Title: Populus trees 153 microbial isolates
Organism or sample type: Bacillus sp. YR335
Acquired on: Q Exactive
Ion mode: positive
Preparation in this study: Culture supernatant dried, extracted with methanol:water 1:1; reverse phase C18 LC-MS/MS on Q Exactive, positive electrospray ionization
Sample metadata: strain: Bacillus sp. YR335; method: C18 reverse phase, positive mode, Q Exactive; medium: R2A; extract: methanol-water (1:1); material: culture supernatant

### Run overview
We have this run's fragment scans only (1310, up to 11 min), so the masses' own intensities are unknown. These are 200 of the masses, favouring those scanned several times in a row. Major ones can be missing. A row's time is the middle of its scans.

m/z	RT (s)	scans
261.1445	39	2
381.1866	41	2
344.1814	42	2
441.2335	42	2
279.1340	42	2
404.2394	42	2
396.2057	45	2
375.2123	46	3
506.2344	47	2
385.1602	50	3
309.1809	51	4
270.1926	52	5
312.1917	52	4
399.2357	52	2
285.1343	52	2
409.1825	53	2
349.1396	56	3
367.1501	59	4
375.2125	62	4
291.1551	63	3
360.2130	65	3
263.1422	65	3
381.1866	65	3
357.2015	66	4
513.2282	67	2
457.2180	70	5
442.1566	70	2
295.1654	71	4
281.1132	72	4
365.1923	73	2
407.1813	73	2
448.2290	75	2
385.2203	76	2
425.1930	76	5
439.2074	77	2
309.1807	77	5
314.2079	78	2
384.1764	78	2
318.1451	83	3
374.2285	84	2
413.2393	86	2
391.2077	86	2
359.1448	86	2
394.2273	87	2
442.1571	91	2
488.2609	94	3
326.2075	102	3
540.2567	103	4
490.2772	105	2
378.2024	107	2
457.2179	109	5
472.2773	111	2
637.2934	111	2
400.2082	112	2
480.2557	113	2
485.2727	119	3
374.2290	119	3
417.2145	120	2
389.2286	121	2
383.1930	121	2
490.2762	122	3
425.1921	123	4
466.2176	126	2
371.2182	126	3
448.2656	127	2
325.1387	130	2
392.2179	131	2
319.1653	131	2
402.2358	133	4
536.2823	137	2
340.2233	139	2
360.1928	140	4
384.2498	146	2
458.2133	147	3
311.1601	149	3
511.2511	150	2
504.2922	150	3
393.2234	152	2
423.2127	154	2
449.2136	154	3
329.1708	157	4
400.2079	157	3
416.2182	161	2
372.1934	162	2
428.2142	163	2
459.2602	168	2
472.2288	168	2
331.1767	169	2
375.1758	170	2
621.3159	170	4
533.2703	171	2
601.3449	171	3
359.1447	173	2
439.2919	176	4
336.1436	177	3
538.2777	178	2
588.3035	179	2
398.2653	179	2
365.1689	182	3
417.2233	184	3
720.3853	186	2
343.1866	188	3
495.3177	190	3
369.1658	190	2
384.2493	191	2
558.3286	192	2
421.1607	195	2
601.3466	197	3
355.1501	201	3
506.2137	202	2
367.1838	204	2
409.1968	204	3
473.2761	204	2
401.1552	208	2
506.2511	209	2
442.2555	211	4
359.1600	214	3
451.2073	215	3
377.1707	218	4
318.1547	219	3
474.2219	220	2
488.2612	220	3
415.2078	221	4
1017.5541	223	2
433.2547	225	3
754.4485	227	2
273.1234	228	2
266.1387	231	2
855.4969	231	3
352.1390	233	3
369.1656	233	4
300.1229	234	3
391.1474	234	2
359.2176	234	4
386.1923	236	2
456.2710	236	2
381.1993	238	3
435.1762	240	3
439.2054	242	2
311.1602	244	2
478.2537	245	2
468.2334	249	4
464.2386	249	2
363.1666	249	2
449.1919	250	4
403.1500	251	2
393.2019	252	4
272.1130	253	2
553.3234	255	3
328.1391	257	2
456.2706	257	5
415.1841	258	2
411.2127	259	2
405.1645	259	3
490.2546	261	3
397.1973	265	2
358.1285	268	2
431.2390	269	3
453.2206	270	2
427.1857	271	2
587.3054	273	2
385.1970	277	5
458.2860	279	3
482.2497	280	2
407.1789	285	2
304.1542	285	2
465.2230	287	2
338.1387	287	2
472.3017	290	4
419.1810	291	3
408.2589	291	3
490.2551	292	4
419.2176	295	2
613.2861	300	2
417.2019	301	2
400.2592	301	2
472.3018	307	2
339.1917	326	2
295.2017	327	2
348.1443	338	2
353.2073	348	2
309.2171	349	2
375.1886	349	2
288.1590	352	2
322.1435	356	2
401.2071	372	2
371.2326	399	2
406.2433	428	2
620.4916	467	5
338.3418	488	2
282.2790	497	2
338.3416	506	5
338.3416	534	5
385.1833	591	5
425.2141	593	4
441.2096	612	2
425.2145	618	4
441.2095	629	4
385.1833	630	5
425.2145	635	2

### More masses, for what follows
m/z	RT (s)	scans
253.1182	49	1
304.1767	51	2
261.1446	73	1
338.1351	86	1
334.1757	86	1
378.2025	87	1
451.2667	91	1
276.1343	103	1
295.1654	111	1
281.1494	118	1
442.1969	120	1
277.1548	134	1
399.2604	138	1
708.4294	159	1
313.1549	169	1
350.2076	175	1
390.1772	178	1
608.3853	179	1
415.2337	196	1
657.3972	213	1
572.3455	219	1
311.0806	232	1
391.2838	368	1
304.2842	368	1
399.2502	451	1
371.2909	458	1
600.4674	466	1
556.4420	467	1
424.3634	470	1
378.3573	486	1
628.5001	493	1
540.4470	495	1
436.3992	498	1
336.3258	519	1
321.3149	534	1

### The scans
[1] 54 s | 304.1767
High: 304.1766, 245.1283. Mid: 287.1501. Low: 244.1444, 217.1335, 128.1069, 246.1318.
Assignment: [M+H]+ of C15H21N5O2; a weak lead is N=C(N)NCCCC1NC(=O)C(Cc2ccccc2)NC1=O or something close to it. (p = 0.65). Class: Carboxylic acids and derivatives.
Fragment ions: 304.1766 C15H22N5O2+ (precursor); 287.1501 C15H19N4O2+ (NH3 lost); 245.1283 C14H17N2O2+ (CH5N3 lost); 244.1444 C14H18N3O+ (CH4N2O lost); 217.1335 C13H17N2O+ (C2H5N3O lost); 128.1069 C7H14NO+

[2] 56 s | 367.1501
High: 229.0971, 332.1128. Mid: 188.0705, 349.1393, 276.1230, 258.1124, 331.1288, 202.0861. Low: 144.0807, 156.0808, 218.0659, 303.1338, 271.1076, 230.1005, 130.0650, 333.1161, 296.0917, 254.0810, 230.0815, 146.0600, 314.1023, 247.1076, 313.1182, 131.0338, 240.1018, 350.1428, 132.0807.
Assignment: Likely 1-beta-D-Glucopyranosyl-L-tryptophan, NC(Cc1cn(C2OC(CO)C(O)C(O)C2O)c2ccccc12)C(=O)O or a close isomer (C17H22N2O7, [M+H]+). (p = 0.84).
Fragment ions: 349.1393 C17H21N2O6+ (H2O lost); 332.1128 C17H18NO6+ (H2O + NH3 lost); 331.1288 C17H19N2O5+ (2 H2O lost); 314.1023 C17H16NO5+ (2 H2O + NH3 lost); 313.1182 C17H17N2O4+ (3 H2O lost); 303.1338 C16H19N2O4+ (CH2O2 + H2O lost); 296.0917 C17H14NO4+; 276.1230 C15H18NO4+ (C2H5NO3 lost); 271.1076 C15H15N2O3+; 258.1124 C15H16NO3+; 254.0810 C15H12NO3+; 247.1076 C13H15N2O3+; 240.1018 C15H14NO2+; 230.0815 C13H12NO3+; 229.0971 C13H13N2O2+; 218.0659 C8H12NO6+; 202.0861 C12H12NO2+; 188.0705 C11H10NO2+; 156.0808 C11H10N+; 146.0600 C9H8NO+; 144.0807 C10H10N+; 132.0807 C9H10N+; 131.0338 C5H7O4+; 130.0650 C9H8N+

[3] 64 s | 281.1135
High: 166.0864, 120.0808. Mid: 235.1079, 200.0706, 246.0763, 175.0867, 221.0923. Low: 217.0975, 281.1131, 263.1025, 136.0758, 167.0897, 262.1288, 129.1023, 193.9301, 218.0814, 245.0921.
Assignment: [M+H]+ of Asp-Phe (C13H16N2O5); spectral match. NC(CC(=O)O)C(O)=NC(Cc1ccccc1)C(=O)O. Belongs to Carboxylic acids and derivatives.
Fragment ions: 281.1131 C13H17N2O5+ (precursor); 263.1025 C13H15N2O4+ (H2O lost); 246.0763 C13H12NO4+ (H2O + NH3 lost); 245.0921 C13H13N2O3+ (2 H2O lost); 235.1079 C12H15N2O3+ (CH2O2 lost); 221.0923 C11H13N2O3+ (*C(N)C(O)=NC(Cc1ccccc1)C(=O)O); 218.0814 C12H12NO3+ (CH5NO2 lost); 217.0975 C12H13N2O2+ (CH2O2 + H2O lost); 200.0706 C12H10NO2+; 175.0867 C10H11N2O+; 166.0864 C9H12NO2+

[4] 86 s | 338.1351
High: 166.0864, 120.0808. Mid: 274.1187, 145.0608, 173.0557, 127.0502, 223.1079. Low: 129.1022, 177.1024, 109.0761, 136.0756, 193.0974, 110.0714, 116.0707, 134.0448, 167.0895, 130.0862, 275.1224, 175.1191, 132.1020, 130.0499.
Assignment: [M+H]+ of C15H19N3O6; a weak lead is Asp-Gly-Phe, NC(CC(=O)O)C(=O)NCC(=O)NC(Cc1ccccc1)C(=O)O or something close to it. (p = 0.62).
Fragment ions: 274.1187 C14H16N3O3+ (CH2O2 + H2O lost); 223.1079 C11H15N2O3+; 193.0974 C10H13N2O2+; 177.1024 C10H13N2O+; 173.0557 C6H9N2O4+; 166.0864 C9H12NO2+; 145.0608 C5H9N2O3+; 136.0756 C8H10NO+; 134.0448 C4H8NO4+; 132.1020 C6H14NO2+; 130.0862 C6H12NO2+; 130.0499 C5H8NO3+; 127.0502 C5H7N2O2+; 116.0707 C5H10NO2+; 110.0714 C5H8N3+; 109.0761 C6H9N2+

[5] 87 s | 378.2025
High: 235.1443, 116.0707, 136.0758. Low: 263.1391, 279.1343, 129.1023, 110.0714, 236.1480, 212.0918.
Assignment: [M+H]+ of C19H27N3O5; a weak lead is Tyr-Val-Pro, CC(C)C(NC(=O)C(N)Cc1ccc(O)cc1)C(=O)N1CCCC1C(=O)O or something close to it. (p = 0.68). Class: Carboxylic acids and derivatives.
Fragment ions: 279.1343 C14H19N2O4+ (C5H9NO lost); 263.1391 C14H19N2O3+; 235.1443 C13H19N2O2+; 212.0918 C10H14NO4+; 136.0758 C8H10NO+; 116.0707 C5H10NO2+; 110.0714 C5H8N3+

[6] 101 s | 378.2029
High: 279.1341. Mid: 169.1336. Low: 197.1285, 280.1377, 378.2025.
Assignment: [M+H]+ of C19H27N3O5; a weak lead is Val-Pro-Tyr, CC(C)C(N)C(=O)N1CCCC1C(=O)NC(Cc1ccc(O)cc1)C(=O)O or something close to it. (p = 0.64). Class: Carboxylic acids and derivatives.
Fragment ions: 378.2025 C19H28N3O5+ (precursor); 279.1341 C14H19N2O4+ (C5H9NO lost); 197.1285 C10H17N2O2+; 169.1336 C9H17N2O+

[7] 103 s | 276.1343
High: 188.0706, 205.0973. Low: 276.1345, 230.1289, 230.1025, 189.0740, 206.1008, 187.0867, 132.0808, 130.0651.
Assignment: Likely Alanyl-tryptophan, CC(N)C(=O)NC(Cc1c[nH]c2ccccc12)C(=O)O or a close isomer (C14H17N3O3, [M+H]+). (p = 0.73). Class: Carboxylic acids and derivatives.
Fragment ions: 276.1345 C14H18N3O3+ (precursor); 230.1289 C13H16N3O+ (CH2O2 lost); 205.0973 C11H13N2O2+ (C3H5NO lost); 188.0706 C11H10NO2+ (C3H8N2O lost); 187.0867 C11H11N2O+ (C3H7NO2 lost); 132.0808 C9H10N+; 130.0651 C9H8N+

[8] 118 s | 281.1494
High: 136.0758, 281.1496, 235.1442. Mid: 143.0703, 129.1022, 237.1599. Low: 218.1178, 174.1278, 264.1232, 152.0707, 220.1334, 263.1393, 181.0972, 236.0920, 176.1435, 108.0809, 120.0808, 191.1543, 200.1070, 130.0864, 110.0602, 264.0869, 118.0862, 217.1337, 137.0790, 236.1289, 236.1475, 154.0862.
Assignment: [M+H]+ of C14H20N2O4; a weak lead is Tyrosyl-Valine, CC(C)C(NC(=O)C(N)Cc1ccc(O)cc1)C(=O)O or something close to it. (p = 0.60). Class: Carboxylic acids and derivatives.
Possible structures for C14H20N2O4 [M+H]+ (probability): 27% Tyrosyl-Valine, CC(C)C(NC(=O)C(N)Cc1ccc(O)cc1)C(=O)O; 5% 2-(5-aminopentanoylamino)-3-(4-hydroxyphenyl)propanoic acid, NCCCCC(=O)NC(Cc1ccc(O)cc1)C(=O)O; 68% other
Fragment ions: 281.1496 C14H21N2O4+ (precursor); 264.1232 C14H18NO4+ (NH3 lost); 263.1393 C14H19N2O3+ (H2O lost); 237.1599 C13H21N2O2+ (CO2 lost); 236.1289 C13H18NO3+ (CH3NO lost); 236.0920 C12H14NO4+ (C2H7N lost); 235.1442 C13H19N2O2+ (CH2O2 lost); 220.1334 C13H18NO2+ (CH3NO2 lost); 218.1178 C13H16NO2+ (CH5NO2 lost); 217.1337 C13H17N2O+ (CH2O2 + H2O lost); 200.1070 C13H14NO+; 191.1543 C12H19N2+ (C2H2O4 lost); 181.0972 C9H13N2O2+; 176.1435 C12H18N+; 174.1278 C12H16N+; 154.0862 C8H12NO2+; 152.0707 C8H10NO2+; 143.0703 C7H11O3+; 136.0758 C8H10NO+; 130.0864 C6H12NO2+; 118.0862 C5H12NO2+; 110.0602 C6H8NO+; 108.0809 C7H10N+

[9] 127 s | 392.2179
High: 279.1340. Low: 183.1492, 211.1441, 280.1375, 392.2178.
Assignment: [M+H]+ of C20H29N3O5; a weak lead is Ile-Pro-Tyr, CCC(C)C(N)C(=O)N1CCCC1C(=O)NC(Cc1ccc(O)cc1)C(=O)O or something close to it. (p = 0.52). Class: Carboxylic acids and derivatives.
Possible structures for C20H29N3O5 [M+H]+ (probability): 16% Ile-Pro-Tyr, CCC(C)C(N)C(=O)N1CCCC1C(=O)NC(Cc1ccc(O)cc1)C(=O)O; 11% Leu-Pro-Tyr, CC(C)CC(N)C(=O)N1CCCC1C(=O)NC(Cc1ccc(O)cc1)C(=O)O; 73% other
Fragment ions: 392.2178 C20H30N3O5+ (precursor); 279.1340 C14H19N2O4+; 211.1441 C11H19N2O2+; 183.1492 C10H19N2O+

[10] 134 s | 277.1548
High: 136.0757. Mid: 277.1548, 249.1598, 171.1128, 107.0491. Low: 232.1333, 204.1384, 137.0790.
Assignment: Tentative: Cyclo(Tyr-Leu) (C15H20N2O3, [M+H]+), C1(CC(C)C)NC(=O)C(Cc2ccc(O)cc2)NC1=O, or a close isomer. Compound class: Organic acids and derivatives / Carboxylic acids and derivatives.
Fragment ions: 277.1548 C15H21N2O3+ (precursor); 249.1598 C14H21N2O2+ (CO lost); 232.1333 C14H18NO2+ (CH3NO lost); 171.1128 C8H15N2O2+; 136.0757 C8H10NO+; 107.0491 C7H7O+

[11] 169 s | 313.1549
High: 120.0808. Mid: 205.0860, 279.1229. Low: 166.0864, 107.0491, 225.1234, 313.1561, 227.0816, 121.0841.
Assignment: Likely Phe-Phe, NC(Cc1ccccc1)C(=O)NC(Cc1ccccc1)C(=O)O or a close isomer (C18H20N2O3, [M+H]+). (p = 0.90). Class: Carboxylic acids and derivatives.
Fragment ions: 313.1561 C18H21N2O3+ (precursor); 227.0816 C13H11N2O2+ (C5H10O lost); 225.1234 C11H17N2O3+ (C7H4 lost); 205.0860 C12H13O3+; 166.0864 C9H12NO2+; 107.0491 C7H7O+

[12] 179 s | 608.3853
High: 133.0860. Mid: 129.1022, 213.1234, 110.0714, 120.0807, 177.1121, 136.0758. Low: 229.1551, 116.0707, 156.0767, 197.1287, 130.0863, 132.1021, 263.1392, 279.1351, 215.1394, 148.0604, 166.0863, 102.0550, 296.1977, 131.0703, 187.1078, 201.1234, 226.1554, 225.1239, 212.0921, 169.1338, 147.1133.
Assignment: [M+NH4]+ of C26H54O14; a weak lead is HO-PEG13-OH, OCCOCCOCCOCCOCCOCCOCCOCCOCCOCCOCCOCCOCCO or something close to it. (p = 0.62).
Possible structures for C26H54O14 [M+NH4]+ (probability): 43% HO-PEG13-OH, OCCOCCOCCOCCOCCOCCOCCOCCOCCOCCOCCOCCOCCO; 57% other
Fragment ions: 212.0921 C10H14NO4+; 177.1121 C8H17O4+; 166.0863 C9H12NO2+; 133.0860 C6H13O3+; 131.0703 C6H11O3+

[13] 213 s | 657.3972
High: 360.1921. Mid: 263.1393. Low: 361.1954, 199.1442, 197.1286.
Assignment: Likely CC(C)C(N)C(=O)NC(C(=O)NC(C(=O)N1CCCC1C(=O)N1CCCC1C(=O)NC(Cc1ccccc1)C(=O)O)C(C)C)C(C)C or a close isomer (C34H52N6O7, [M+H]+). (p = 0.72). Class: Polypeptides.
Fragment ions: 360.1921 C19H26N3O4+; 263.1393 C14H19N2O3+; 199.1442 C10H19N2O2+; 197.1286 C10H17N2O2+

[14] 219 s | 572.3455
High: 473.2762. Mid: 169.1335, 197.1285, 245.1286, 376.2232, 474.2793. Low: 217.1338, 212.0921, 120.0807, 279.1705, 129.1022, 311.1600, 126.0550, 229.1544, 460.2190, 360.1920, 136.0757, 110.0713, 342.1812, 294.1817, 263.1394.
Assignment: [M+H]+ of C30H45N5O6; a weak lead is CC(C)CC(NC(=O)C(Cc1ccccc1)NC(=O)C1CCCN1C(=O)C1CCCN1C(=O)C(N)C(C)C)C(=O)O or something close to it. (p = 0.53). Class: Polypeptides.
Fragment ions: 473.2762 C25H37N4O5+ (C5H9NO lost); 460.2190 C22H30N5O6+; 376.2232 C20H30N3O4+; 360.1920 C19H26N3O4+; 342.1812 C19H24N3O3+; 311.1600 C15H23N2O5+; 294.1817 C15H24N3O3+; 279.1705 C15H23N2O3+; 263.1394 C14H19N2O3+; 245.1286 C14H17N2O2+; 229.1544 C11H21N2O3+; 217.1338 C13H17N2O+; 212.0921 C10H14NO4+; 197.1285 C10H17N2O2+; 169.1335 C9H17N2O+; 136.0757 C8H10NO+; 126.0550 C6H8NO2+; 110.0713 C5H8N3+

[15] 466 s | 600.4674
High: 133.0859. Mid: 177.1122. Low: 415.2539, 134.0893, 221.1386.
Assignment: Likely Polidocanol, CCCCCCCCCCCCOCCOCCOCCOCCOCCOCCOCCOCCOCCO or a close isomer (C30H62O10, [M+NH4]+). (p = 0.76). Class: Organooxygen compounds.
Fragment ions: 415.2539 C18H39O10+; 221.1386 C10H21O5+; 177.1122 C8H17O4+; 133.0859 C6H13O3+

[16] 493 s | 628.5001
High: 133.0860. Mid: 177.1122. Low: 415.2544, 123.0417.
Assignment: [M+NH4]+ of C32H66O10; a weak lead is CCCCCCCCCCCCCCOCCOCCOCCOCCOCCOCCOCCOCCOCCO or something close to it. (p = 0.52). Class: Organooxygen compounds.
Fragment ions: 415.2544 C18H39O10+; 177.1122 C8H17O4+; 133.0860 C6H13O3+

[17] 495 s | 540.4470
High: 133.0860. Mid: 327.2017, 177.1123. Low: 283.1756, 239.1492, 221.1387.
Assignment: [M+NH4]+ of C28H58O8; a weak lead is CCCCCCCCCCCCCCOCCOCCOCCOCCOCCOCCOCCO or something close to it. (p = 0.51). Class: Organooxygen compounds.
Fragment ions: 327.2017 C14H31O8+; 283.1756 C12H27O7+; 239.1492 C10H23O6+

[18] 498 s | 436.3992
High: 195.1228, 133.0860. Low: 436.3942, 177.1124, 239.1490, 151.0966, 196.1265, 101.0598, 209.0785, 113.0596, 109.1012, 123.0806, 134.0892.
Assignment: [M+NH4]+ of C24H50O5; a weak lead is 2-[2-[2-(2-hexadecoxyethoxy)ethoxy]ethoxy]ethanol, CCCCCCCCCCCCCCCCOCCOCCOCCOCCO or something close to it. (p = 0.68). Class: Organooxygen compounds.
Fragment ions: 195.1228 C8H19O5+; 151.0966 C6H15O4+; 123.0806 C8H11O+; 113.0596 C6H9O2+; 109.1012 C8H13+; 101.0598 C5H9O2+

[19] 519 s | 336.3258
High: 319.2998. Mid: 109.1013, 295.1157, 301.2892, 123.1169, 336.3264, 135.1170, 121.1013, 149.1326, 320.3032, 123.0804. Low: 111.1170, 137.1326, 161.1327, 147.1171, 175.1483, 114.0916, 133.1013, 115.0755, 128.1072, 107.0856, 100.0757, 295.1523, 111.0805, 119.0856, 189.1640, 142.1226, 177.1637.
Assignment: Probably FA 22:2 amide, C22H41NO, as [M+H]+. (p = 0.83).
Fragment ions: 336.3264 C22H42NO+ (precursor); 319.2998 C22H39O+ (NH3 lost); 301.2892 C22H37+ (H2O + NH3 lost); 177.1637 C13H21+; 175.1483 C13H19+; 161.1327 C12H17+; 149.1326 C11H17+; 147.1171 C11H15+; 142.1226 C8H16NO+; 137.1326 C10H17+; 135.1170 C10H15+; 133.1013 C10H13+; 128.1072 C7H14NO+; 123.1169 C9H15+; 123.0804 C8H11O+; 121.1013 C9H13+; 119.0856 C9H11+; 114.0916 C6H12NO+; 111.1170 C8H15+; 111.0805 C7H11O+; 109.1013 C8H13+; 107.0856 C8H11+; 100.0757 C5H10NO+

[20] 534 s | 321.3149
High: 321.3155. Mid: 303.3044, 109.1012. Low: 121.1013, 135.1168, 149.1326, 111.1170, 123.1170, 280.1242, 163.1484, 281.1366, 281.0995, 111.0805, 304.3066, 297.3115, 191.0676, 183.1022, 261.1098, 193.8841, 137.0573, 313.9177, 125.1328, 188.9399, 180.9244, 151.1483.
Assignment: Tentatively the lipid FA 22:1 (C22H42O2, [M+H-H2O]+). (p = 0.55).
Fragment ions: 321.3155 C22H41O+ (precursor); 303.3044 C22H39+ (H2O lost); 163.1484 C12H19+; 151.1483 C11H19+; 149.1326 C11H17+; 135.1168 C10H15+; 125.1328 C9H17+; 123.1170 C9H15+; 121.1013 C9H13+; 111.1170 C8H15+; 111.0805 C7H11O+; 109.1012 C8H13+

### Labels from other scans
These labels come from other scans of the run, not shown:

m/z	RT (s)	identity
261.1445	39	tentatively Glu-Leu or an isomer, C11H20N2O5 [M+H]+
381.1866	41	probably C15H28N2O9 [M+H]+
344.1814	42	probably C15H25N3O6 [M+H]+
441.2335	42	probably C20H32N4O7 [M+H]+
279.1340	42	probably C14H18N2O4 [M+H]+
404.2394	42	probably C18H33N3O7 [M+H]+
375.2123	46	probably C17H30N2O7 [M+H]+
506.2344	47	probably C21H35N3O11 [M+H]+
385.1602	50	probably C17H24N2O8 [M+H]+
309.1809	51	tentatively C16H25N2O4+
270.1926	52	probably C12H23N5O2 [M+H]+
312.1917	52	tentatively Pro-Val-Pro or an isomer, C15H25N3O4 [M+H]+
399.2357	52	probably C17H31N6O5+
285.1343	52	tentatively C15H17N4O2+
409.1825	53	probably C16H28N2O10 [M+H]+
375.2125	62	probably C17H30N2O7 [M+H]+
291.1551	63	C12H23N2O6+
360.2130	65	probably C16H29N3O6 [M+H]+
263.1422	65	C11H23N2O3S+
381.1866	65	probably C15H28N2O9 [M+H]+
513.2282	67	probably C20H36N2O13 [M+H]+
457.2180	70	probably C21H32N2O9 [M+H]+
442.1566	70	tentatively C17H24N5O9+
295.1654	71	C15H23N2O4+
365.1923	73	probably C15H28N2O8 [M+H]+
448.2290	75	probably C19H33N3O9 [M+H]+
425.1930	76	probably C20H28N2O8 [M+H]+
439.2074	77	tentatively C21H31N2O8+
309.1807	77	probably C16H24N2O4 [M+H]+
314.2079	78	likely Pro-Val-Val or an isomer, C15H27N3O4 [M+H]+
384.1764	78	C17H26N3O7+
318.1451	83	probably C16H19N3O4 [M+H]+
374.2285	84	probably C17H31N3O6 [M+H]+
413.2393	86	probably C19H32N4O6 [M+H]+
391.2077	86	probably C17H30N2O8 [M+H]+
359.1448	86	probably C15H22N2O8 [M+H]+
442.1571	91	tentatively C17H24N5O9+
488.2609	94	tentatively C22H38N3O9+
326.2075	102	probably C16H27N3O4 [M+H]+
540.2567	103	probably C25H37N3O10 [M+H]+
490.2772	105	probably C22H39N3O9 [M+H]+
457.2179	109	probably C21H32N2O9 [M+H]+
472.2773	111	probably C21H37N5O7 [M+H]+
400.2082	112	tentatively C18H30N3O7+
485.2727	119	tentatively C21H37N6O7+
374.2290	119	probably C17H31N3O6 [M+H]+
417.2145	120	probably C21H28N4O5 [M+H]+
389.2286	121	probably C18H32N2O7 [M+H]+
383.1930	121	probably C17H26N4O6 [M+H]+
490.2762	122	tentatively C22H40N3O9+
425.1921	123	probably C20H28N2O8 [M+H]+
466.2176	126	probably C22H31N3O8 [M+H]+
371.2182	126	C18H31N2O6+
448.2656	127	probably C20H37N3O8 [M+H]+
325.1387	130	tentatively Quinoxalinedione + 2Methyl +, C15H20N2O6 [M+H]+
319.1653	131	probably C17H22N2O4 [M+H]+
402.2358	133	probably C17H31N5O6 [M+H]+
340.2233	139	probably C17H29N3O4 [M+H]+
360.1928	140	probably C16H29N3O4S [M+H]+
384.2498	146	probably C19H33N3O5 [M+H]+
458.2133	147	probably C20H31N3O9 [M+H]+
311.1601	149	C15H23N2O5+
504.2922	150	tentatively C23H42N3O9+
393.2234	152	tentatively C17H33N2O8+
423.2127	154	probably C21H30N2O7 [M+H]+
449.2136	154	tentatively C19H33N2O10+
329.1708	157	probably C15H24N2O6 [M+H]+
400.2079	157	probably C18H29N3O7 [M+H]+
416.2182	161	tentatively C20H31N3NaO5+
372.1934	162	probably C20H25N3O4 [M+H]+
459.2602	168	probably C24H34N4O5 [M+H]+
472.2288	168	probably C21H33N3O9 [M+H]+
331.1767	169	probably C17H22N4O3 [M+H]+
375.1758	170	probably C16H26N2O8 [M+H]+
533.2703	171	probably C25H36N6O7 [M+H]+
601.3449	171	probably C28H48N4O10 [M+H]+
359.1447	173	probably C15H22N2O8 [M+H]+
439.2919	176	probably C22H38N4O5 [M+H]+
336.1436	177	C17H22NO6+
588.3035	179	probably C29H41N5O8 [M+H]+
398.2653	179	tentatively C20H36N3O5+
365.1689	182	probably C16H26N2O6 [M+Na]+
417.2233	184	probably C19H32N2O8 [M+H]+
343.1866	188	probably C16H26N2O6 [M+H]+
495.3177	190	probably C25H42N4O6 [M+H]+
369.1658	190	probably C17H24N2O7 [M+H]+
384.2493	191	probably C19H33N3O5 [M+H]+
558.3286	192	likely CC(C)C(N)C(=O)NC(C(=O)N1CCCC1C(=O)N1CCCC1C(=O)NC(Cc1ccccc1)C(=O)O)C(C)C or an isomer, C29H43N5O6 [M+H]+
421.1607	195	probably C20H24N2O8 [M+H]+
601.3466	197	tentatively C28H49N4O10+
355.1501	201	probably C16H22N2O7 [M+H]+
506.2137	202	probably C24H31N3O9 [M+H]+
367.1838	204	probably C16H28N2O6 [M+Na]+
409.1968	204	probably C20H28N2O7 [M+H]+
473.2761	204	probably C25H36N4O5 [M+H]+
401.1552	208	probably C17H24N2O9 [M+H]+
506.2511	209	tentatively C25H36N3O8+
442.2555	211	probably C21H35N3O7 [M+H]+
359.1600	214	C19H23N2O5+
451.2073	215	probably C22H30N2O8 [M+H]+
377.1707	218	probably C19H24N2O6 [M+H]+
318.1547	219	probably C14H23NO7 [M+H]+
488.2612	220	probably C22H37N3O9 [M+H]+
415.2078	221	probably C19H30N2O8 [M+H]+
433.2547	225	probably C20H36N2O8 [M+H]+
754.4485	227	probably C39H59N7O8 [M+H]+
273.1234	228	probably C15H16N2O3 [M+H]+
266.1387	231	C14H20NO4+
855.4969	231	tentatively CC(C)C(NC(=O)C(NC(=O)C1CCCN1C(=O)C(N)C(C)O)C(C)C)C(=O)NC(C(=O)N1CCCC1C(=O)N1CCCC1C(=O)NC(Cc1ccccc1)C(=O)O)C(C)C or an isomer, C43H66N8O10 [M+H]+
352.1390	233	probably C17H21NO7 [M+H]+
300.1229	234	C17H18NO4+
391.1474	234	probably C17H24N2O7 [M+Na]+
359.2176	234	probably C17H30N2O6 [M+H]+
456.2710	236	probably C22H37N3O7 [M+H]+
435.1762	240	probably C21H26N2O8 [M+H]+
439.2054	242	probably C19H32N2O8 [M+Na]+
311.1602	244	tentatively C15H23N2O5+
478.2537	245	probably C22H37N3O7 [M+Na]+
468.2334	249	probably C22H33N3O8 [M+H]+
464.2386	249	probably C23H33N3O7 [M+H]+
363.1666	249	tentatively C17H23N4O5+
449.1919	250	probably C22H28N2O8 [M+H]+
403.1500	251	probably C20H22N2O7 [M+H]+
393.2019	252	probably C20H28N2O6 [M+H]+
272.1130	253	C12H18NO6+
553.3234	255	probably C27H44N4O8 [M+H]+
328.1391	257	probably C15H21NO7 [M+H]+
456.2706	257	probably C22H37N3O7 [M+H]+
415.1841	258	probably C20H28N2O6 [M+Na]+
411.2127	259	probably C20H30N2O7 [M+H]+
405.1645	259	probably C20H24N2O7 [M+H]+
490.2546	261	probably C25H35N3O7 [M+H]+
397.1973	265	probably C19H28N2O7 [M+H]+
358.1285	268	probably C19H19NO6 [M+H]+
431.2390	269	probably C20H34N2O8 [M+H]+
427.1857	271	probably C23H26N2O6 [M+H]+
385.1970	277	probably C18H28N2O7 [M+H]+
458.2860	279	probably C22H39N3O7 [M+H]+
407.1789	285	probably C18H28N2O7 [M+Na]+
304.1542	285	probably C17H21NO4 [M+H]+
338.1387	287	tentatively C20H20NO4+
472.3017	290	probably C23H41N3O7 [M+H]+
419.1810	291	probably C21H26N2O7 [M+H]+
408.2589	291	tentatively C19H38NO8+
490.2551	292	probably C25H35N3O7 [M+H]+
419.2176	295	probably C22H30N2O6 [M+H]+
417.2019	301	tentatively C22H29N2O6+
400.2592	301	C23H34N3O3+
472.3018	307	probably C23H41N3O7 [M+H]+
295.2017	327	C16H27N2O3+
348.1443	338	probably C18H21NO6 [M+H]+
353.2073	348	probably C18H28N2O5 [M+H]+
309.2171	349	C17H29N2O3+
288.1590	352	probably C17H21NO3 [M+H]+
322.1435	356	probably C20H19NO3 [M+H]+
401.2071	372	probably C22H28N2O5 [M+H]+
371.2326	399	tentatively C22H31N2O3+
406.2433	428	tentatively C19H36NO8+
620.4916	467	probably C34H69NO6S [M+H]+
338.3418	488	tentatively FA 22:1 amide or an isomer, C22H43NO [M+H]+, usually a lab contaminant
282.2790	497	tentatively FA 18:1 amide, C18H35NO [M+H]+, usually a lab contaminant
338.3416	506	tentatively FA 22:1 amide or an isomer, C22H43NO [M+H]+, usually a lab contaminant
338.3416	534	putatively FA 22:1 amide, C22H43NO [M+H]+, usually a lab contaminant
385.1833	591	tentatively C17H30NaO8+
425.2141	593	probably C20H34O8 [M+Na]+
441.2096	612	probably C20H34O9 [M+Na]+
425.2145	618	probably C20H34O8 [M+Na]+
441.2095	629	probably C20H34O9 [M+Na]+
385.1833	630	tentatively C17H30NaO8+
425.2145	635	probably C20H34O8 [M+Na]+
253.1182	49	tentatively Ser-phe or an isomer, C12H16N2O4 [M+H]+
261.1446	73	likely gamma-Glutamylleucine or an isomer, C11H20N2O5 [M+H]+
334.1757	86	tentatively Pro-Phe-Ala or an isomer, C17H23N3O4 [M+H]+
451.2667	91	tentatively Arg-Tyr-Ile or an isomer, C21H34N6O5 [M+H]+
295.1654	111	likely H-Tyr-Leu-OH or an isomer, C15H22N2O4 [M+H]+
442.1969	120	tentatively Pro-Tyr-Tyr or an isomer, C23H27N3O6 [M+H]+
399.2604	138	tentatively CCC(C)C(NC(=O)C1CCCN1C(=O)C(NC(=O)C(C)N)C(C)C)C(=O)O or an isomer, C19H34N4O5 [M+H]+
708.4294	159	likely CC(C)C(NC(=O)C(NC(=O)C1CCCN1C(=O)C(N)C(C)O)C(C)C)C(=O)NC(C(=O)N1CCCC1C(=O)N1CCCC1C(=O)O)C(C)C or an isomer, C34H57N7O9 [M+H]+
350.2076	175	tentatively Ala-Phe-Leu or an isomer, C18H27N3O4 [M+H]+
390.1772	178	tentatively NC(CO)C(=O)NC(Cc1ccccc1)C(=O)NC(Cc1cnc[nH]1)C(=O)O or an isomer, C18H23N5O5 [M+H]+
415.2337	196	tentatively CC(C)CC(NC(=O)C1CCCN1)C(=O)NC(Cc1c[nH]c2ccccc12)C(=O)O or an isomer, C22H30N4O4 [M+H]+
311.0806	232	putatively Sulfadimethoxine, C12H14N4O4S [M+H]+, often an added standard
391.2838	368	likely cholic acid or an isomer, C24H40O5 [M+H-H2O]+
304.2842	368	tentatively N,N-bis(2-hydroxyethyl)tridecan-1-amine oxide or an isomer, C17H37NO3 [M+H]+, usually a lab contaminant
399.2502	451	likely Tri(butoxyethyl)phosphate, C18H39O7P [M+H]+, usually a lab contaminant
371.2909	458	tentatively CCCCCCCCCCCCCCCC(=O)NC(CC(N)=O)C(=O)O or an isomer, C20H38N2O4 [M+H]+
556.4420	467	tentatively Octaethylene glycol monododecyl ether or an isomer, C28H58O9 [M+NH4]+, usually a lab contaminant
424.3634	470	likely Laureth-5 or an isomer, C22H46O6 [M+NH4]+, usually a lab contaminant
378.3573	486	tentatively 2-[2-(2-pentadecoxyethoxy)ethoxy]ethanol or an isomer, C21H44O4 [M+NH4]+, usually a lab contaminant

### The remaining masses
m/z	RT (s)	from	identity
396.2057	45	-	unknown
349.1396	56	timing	probably [M+H-H2O]+ of the molecule that gives 367.1501 (likely 1-beta-D-Glucopyranosyl-L-tryptophan or an isomer)
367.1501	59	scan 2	likely 1-beta-D-Glucopyranosyl-L-tryptophan or an isomer, C17H22N2O7 [M+H]+
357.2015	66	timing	probably [M+H-H2O]+ of the molecule that gives 375.2125 (C17H30N2O7)
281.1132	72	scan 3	putatively Asp-Phe, C13H16N2O5 [M+H]+
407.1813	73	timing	probably [M+H-H2O]+ of the molecule that gives 425.1930 (C20H28N2O8)
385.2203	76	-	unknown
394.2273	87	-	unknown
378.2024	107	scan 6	tentatively Val-Pro-Tyr or an isomer, C19H27N3O5 [M+H]+
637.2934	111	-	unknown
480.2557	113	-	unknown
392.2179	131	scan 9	tentatively Ile-Pro-Tyr or an isomer, C20H29N3O5 [M+H]+
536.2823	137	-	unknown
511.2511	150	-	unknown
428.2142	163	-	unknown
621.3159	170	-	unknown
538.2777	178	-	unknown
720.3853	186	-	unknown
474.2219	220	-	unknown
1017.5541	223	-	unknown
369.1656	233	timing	probably [M+H]+ of the molecule that gives 391.1474 (C17H24N2O7)
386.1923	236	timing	probably [M+NH4]+ of the molecule that gives 391.1474 (C17H24N2O7)
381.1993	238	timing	probably [M+Na]+ of the molecule that gives 359.2176 (C17H30N2O6)
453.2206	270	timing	probably [M+Na]+ of the molecule that gives 431.2390 (C20H34N2O8)
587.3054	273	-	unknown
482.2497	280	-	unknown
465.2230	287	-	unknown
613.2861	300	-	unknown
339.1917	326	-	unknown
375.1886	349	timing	probably [M+Na]+ of the molecule that gives 353.2073 (C18H28N2O5)
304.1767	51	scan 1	tentatively N=C(N)NCCCC1NC(=O)C(Cc2ccccc2)NC1=O or an isomer, C15H21N5O2 [M+H]+
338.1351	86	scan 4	tentatively Asp-Gly-Phe or an isomer, C15H19N3O6 [M+H]+
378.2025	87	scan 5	tentatively Tyr-Val-Pro or an isomer, C19H27N3O5 [M+H]+
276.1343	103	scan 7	likely Alanyl-tryptophan or an isomer, C14H17N3O3 [M+H]+
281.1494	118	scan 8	tentatively Tyrosyl-Valine or an isomer, C14H20N2O4 [M+H]+
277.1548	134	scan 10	tentatively Cyclo(Tyr-Leu) or an isomer, C15H20N2O3 [M+H]+
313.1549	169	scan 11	likely Phe-Phe or an isomer, C18H20N2O3 [M+H]+
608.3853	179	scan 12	tentatively HO-PEG13-OH or an isomer, C26H54O14 [M+NH4]+, usually a lab contaminant
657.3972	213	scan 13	likely CC(C)C(N)C(=O)NC(C(=O)NC(C(=O)N1CCCC1C(=O)N1CCCC1C(=O)NC(Cc1ccccc1)C(=O)O)C(C)C)C(C)C or an isomer, C34H52N6O7 [M+H]+
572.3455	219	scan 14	tentatively CC(C)CC(NC(=O)C(Cc1ccccc1)NC(=O)C1CCCN1C(=O)C1CCCN1C(=O)C(N)C(C)C)C(=O)O or an isomer, C30H45N5O6 [M+H]+
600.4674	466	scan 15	likely Polidocanol or an isomer, C30H62O10 [M+NH4]+, usually a lab contaminant
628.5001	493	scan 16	tentatively CCCCCCCCCCCCCCOCCOCCOCCOCCOCCOCCOCCOCCOCCO or an isomer, C32H66O10 [M+NH4]+, usually a lab contaminant
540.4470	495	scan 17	tentatively CCCCCCCCCCCCCCOCCOCCOCCOCCOCCOCCOCCO or an isomer, C28H58O8 [M+NH4]+, usually a lab contaminant
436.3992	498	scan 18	tentatively 2-[2-[2-(2-hexadecoxyethoxy)ethoxy]ethoxy]ethanol or an isomer, C24H50O5 [M+NH4]+, usually a lab contaminant
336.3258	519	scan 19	likely FA 22:2 amide, C22H41NO [M+H]+, usually a lab contaminant
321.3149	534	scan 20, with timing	tentatively FA 22:1, C22H42O2 [M+H-H2O]+, though it may just be [M+H-NH3]+ of the molecule that gives 338.3416 (putatively FA 22:1 amide), usually a lab contaminant

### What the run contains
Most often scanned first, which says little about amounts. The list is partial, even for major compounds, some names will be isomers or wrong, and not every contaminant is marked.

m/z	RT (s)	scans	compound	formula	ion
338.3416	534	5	putatively FA 22:1 amide, usually a lab contaminant	C22H43NO	[M+H]+
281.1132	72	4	putatively Asp-Phe	C13H16N2O5	[M+H]+
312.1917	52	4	tentatively Pro-Val-Pro or an isomer	C15H25N3O4	[M+H]+
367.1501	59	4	likely 1-beta-D-Glucopyranosyl-L-tryptophan or an isomer	C17H22N2O7	[M+H]+
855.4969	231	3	tentatively CC(C)C(NC(=O)C(NC(=O)C1CCCN1C(=O)C(N)C(C)O)C(C)C)C(=O)NC(C(=O)N1CCCC1C(=O)N1CCCC1C(=O)NC(Cc1ccccc1)C(=O)O)C(C)C or an isomer	C43H66N8O10	[M+H]+
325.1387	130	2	tentatively Quinoxalinedione + 2Methyl +	C15H20N2O6	[M+H]+
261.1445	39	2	tentatively Glu-Leu or an isomer	C11H20N2O5	[M+H]+
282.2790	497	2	tentatively FA 18:1 amide, usually a lab contaminant	C18H35NO	[M+H]+
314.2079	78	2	likely Pro-Val-Val or an isomer	C15H27N3O4	[M+H]+
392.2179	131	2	tentatively Ile-Pro-Tyr or an isomer	C20H29N3O5	[M+H]+
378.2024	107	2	tentatively Val-Pro-Tyr or an isomer	C19H27N3O5	[M+H]+
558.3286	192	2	likely CC(C)C(N)C(=O)NC(C(=O)N1CCCC1C(=O)N1CCCC1C(=O)NC(Cc1ccccc1)C(=O)O)C(C)C or an isomer	C29H43N5O6	[M+H]+
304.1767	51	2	tentatively N=C(N)NCCCC1NC(=O)C(Cc2ccccc2)NC1=O or an isomer	C15H21N5O2	[M+H]+
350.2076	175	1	tentatively Ala-Phe-Leu or an isomer	C18H27N3O4	[M+H]+
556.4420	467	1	tentatively Octaethylene glycol monododecyl ether or an isomer, usually a lab contaminant	C28H58O9	[M+NH4]+
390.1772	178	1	tentatively NC(CO)C(=O)NC(Cc1ccccc1)C(=O)NC(Cc1cnc[nH]1)C(=O)O or an isomer	C18H23N5O5	[M+H]+
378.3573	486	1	tentatively 2-[2-(2-pentadecoxyethoxy)ethoxy]ethanol or an isomer, usually a lab contaminant	C21H44O4	[M+NH4]+
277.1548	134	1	tentatively Cyclo(Tyr-Leu) or an isomer	C15H20N2O3	[M+H]+
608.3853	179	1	tentatively HO-PEG13-OH or an isomer, usually a lab contaminant	C26H54O14	[M+NH4]+
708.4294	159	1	likely CC(C)C(NC(=O)C(NC(=O)C1CCCN1C(=O)C(N)C(C)O)C(C)C)C(=O)NC(C(=O)N1CCCC1C(=O)N1CCCC1C(=O)O)C(C)C or an isomer	C34H57N7O9	[M+H]+
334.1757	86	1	tentatively Pro-Phe-Ala or an isomer	C17H23N3O4	[M+H]+
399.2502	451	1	likely Tri(butoxyethyl)phosphate, usually a lab contaminant	C18H39O7P	[M+H]+
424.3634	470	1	likely Laureth-5 or an isomer, usually a lab contaminant	C22H46O6	[M+NH4]+
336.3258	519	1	likely FA 22:2 amide, usually a lab contaminant	C22H41NO	[M+H]+
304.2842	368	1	tentatively N,N-bis(2-hydroxyethyl)tridecan-1-amine oxide or an isomer, usually a lab contaminant	C17H37NO3	[M+H]+
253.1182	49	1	tentatively Ser-phe or an isomer	C12H16N2O4	[M+H]+
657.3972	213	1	likely CC(C)C(N)C(=O)NC(C(=O)NC(C(=O)N1CCCC1C(=O)N1CCCC1C(=O)NC(Cc1ccccc1)C(=O)O)C(C)C)C(C)C or an isomer	C34H52N6O7	[M+H]+
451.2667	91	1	tentatively Arg-Tyr-Ile or an isomer	C21H34N6O5	[M+H]+
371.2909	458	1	tentatively CCCCCCCCCCCCCCCC(=O)NC(CC(N)=O)C(=O)O or an isomer	C20H38N2O4	[M+H]+
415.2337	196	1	tentatively CC(C)CC(NC(=O)C1CCCN1)C(=O)NC(Cc1c[nH]c2ccccc12)C(=O)O or an isomer	C22H30N4O4	[M+H]+
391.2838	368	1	likely cholic acid or an isomer	C24H40O5	[M+H-H2O]+
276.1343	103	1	likely Alanyl-tryptophan or an isomer	C14H17N3O3	[M+H]+
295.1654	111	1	likely H-Tyr-Leu-OH or an isomer	C15H22N2O4	[M+H]+
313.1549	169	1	likely Phe-Phe or an isomer	C18H20N2O3	[M+H]+
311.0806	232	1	putatively Sulfadimethoxine, often an added standard	C12H14N4O4S	[M+H]+
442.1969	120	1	tentatively Pro-Tyr-Tyr or an isomer	C23H27N3O6	[M+H]+
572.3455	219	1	tentatively CC(C)CC(NC(=O)C(Cc1ccccc1)NC(=O)C1CCCN1C(=O)C1CCCN1C(=O)C(N)C(C)C)C(=O)O or an isomer	C30H45N5O6	[M+H]+
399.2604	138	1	tentatively CCC(C)C(NC(=O)C1CCCN1C(=O)C(NC(=O)C(C)N)C(C)C)C(=O)O or an isomer	C19H34N4O5	[M+H]+
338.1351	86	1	tentatively Asp-Gly-Phe or an isomer	C15H19N3O6	[M+H]+
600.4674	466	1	likely Polidocanol or an isomer, usually a lab contaminant	C30H62O10	[M+NH4]+
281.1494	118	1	tentatively Tyrosyl-Valine or an isomer	C14H20N2O4	[M+H]+
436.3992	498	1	tentatively 2-[2-[2-(2-hexadecoxyethoxy)ethoxy]ethoxy]ethanol or an isomer, usually a lab contaminant	C24H50O5	[M+NH4]+
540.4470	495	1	tentatively CCCCCCCCCCCCCCOCCOCCOCCOCCOCCOCCOCCO or an isomer, usually a lab contaminant	C28H58O8	[M+NH4]+
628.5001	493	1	tentatively CCCCCCCCCCCCCCOCCOCCOCCOCCOCCOCCOCCOCCOCCO or an isomer, usually a lab contaminant	C32H66O10	[M+NH4]+
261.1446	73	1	likely gamma-Glutamylleucine or an isomer	C11H20N2O5	[M+H]+
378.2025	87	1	tentatively Tyr-Val-Pro or an isomer	C19H27N3O5	[M+H]+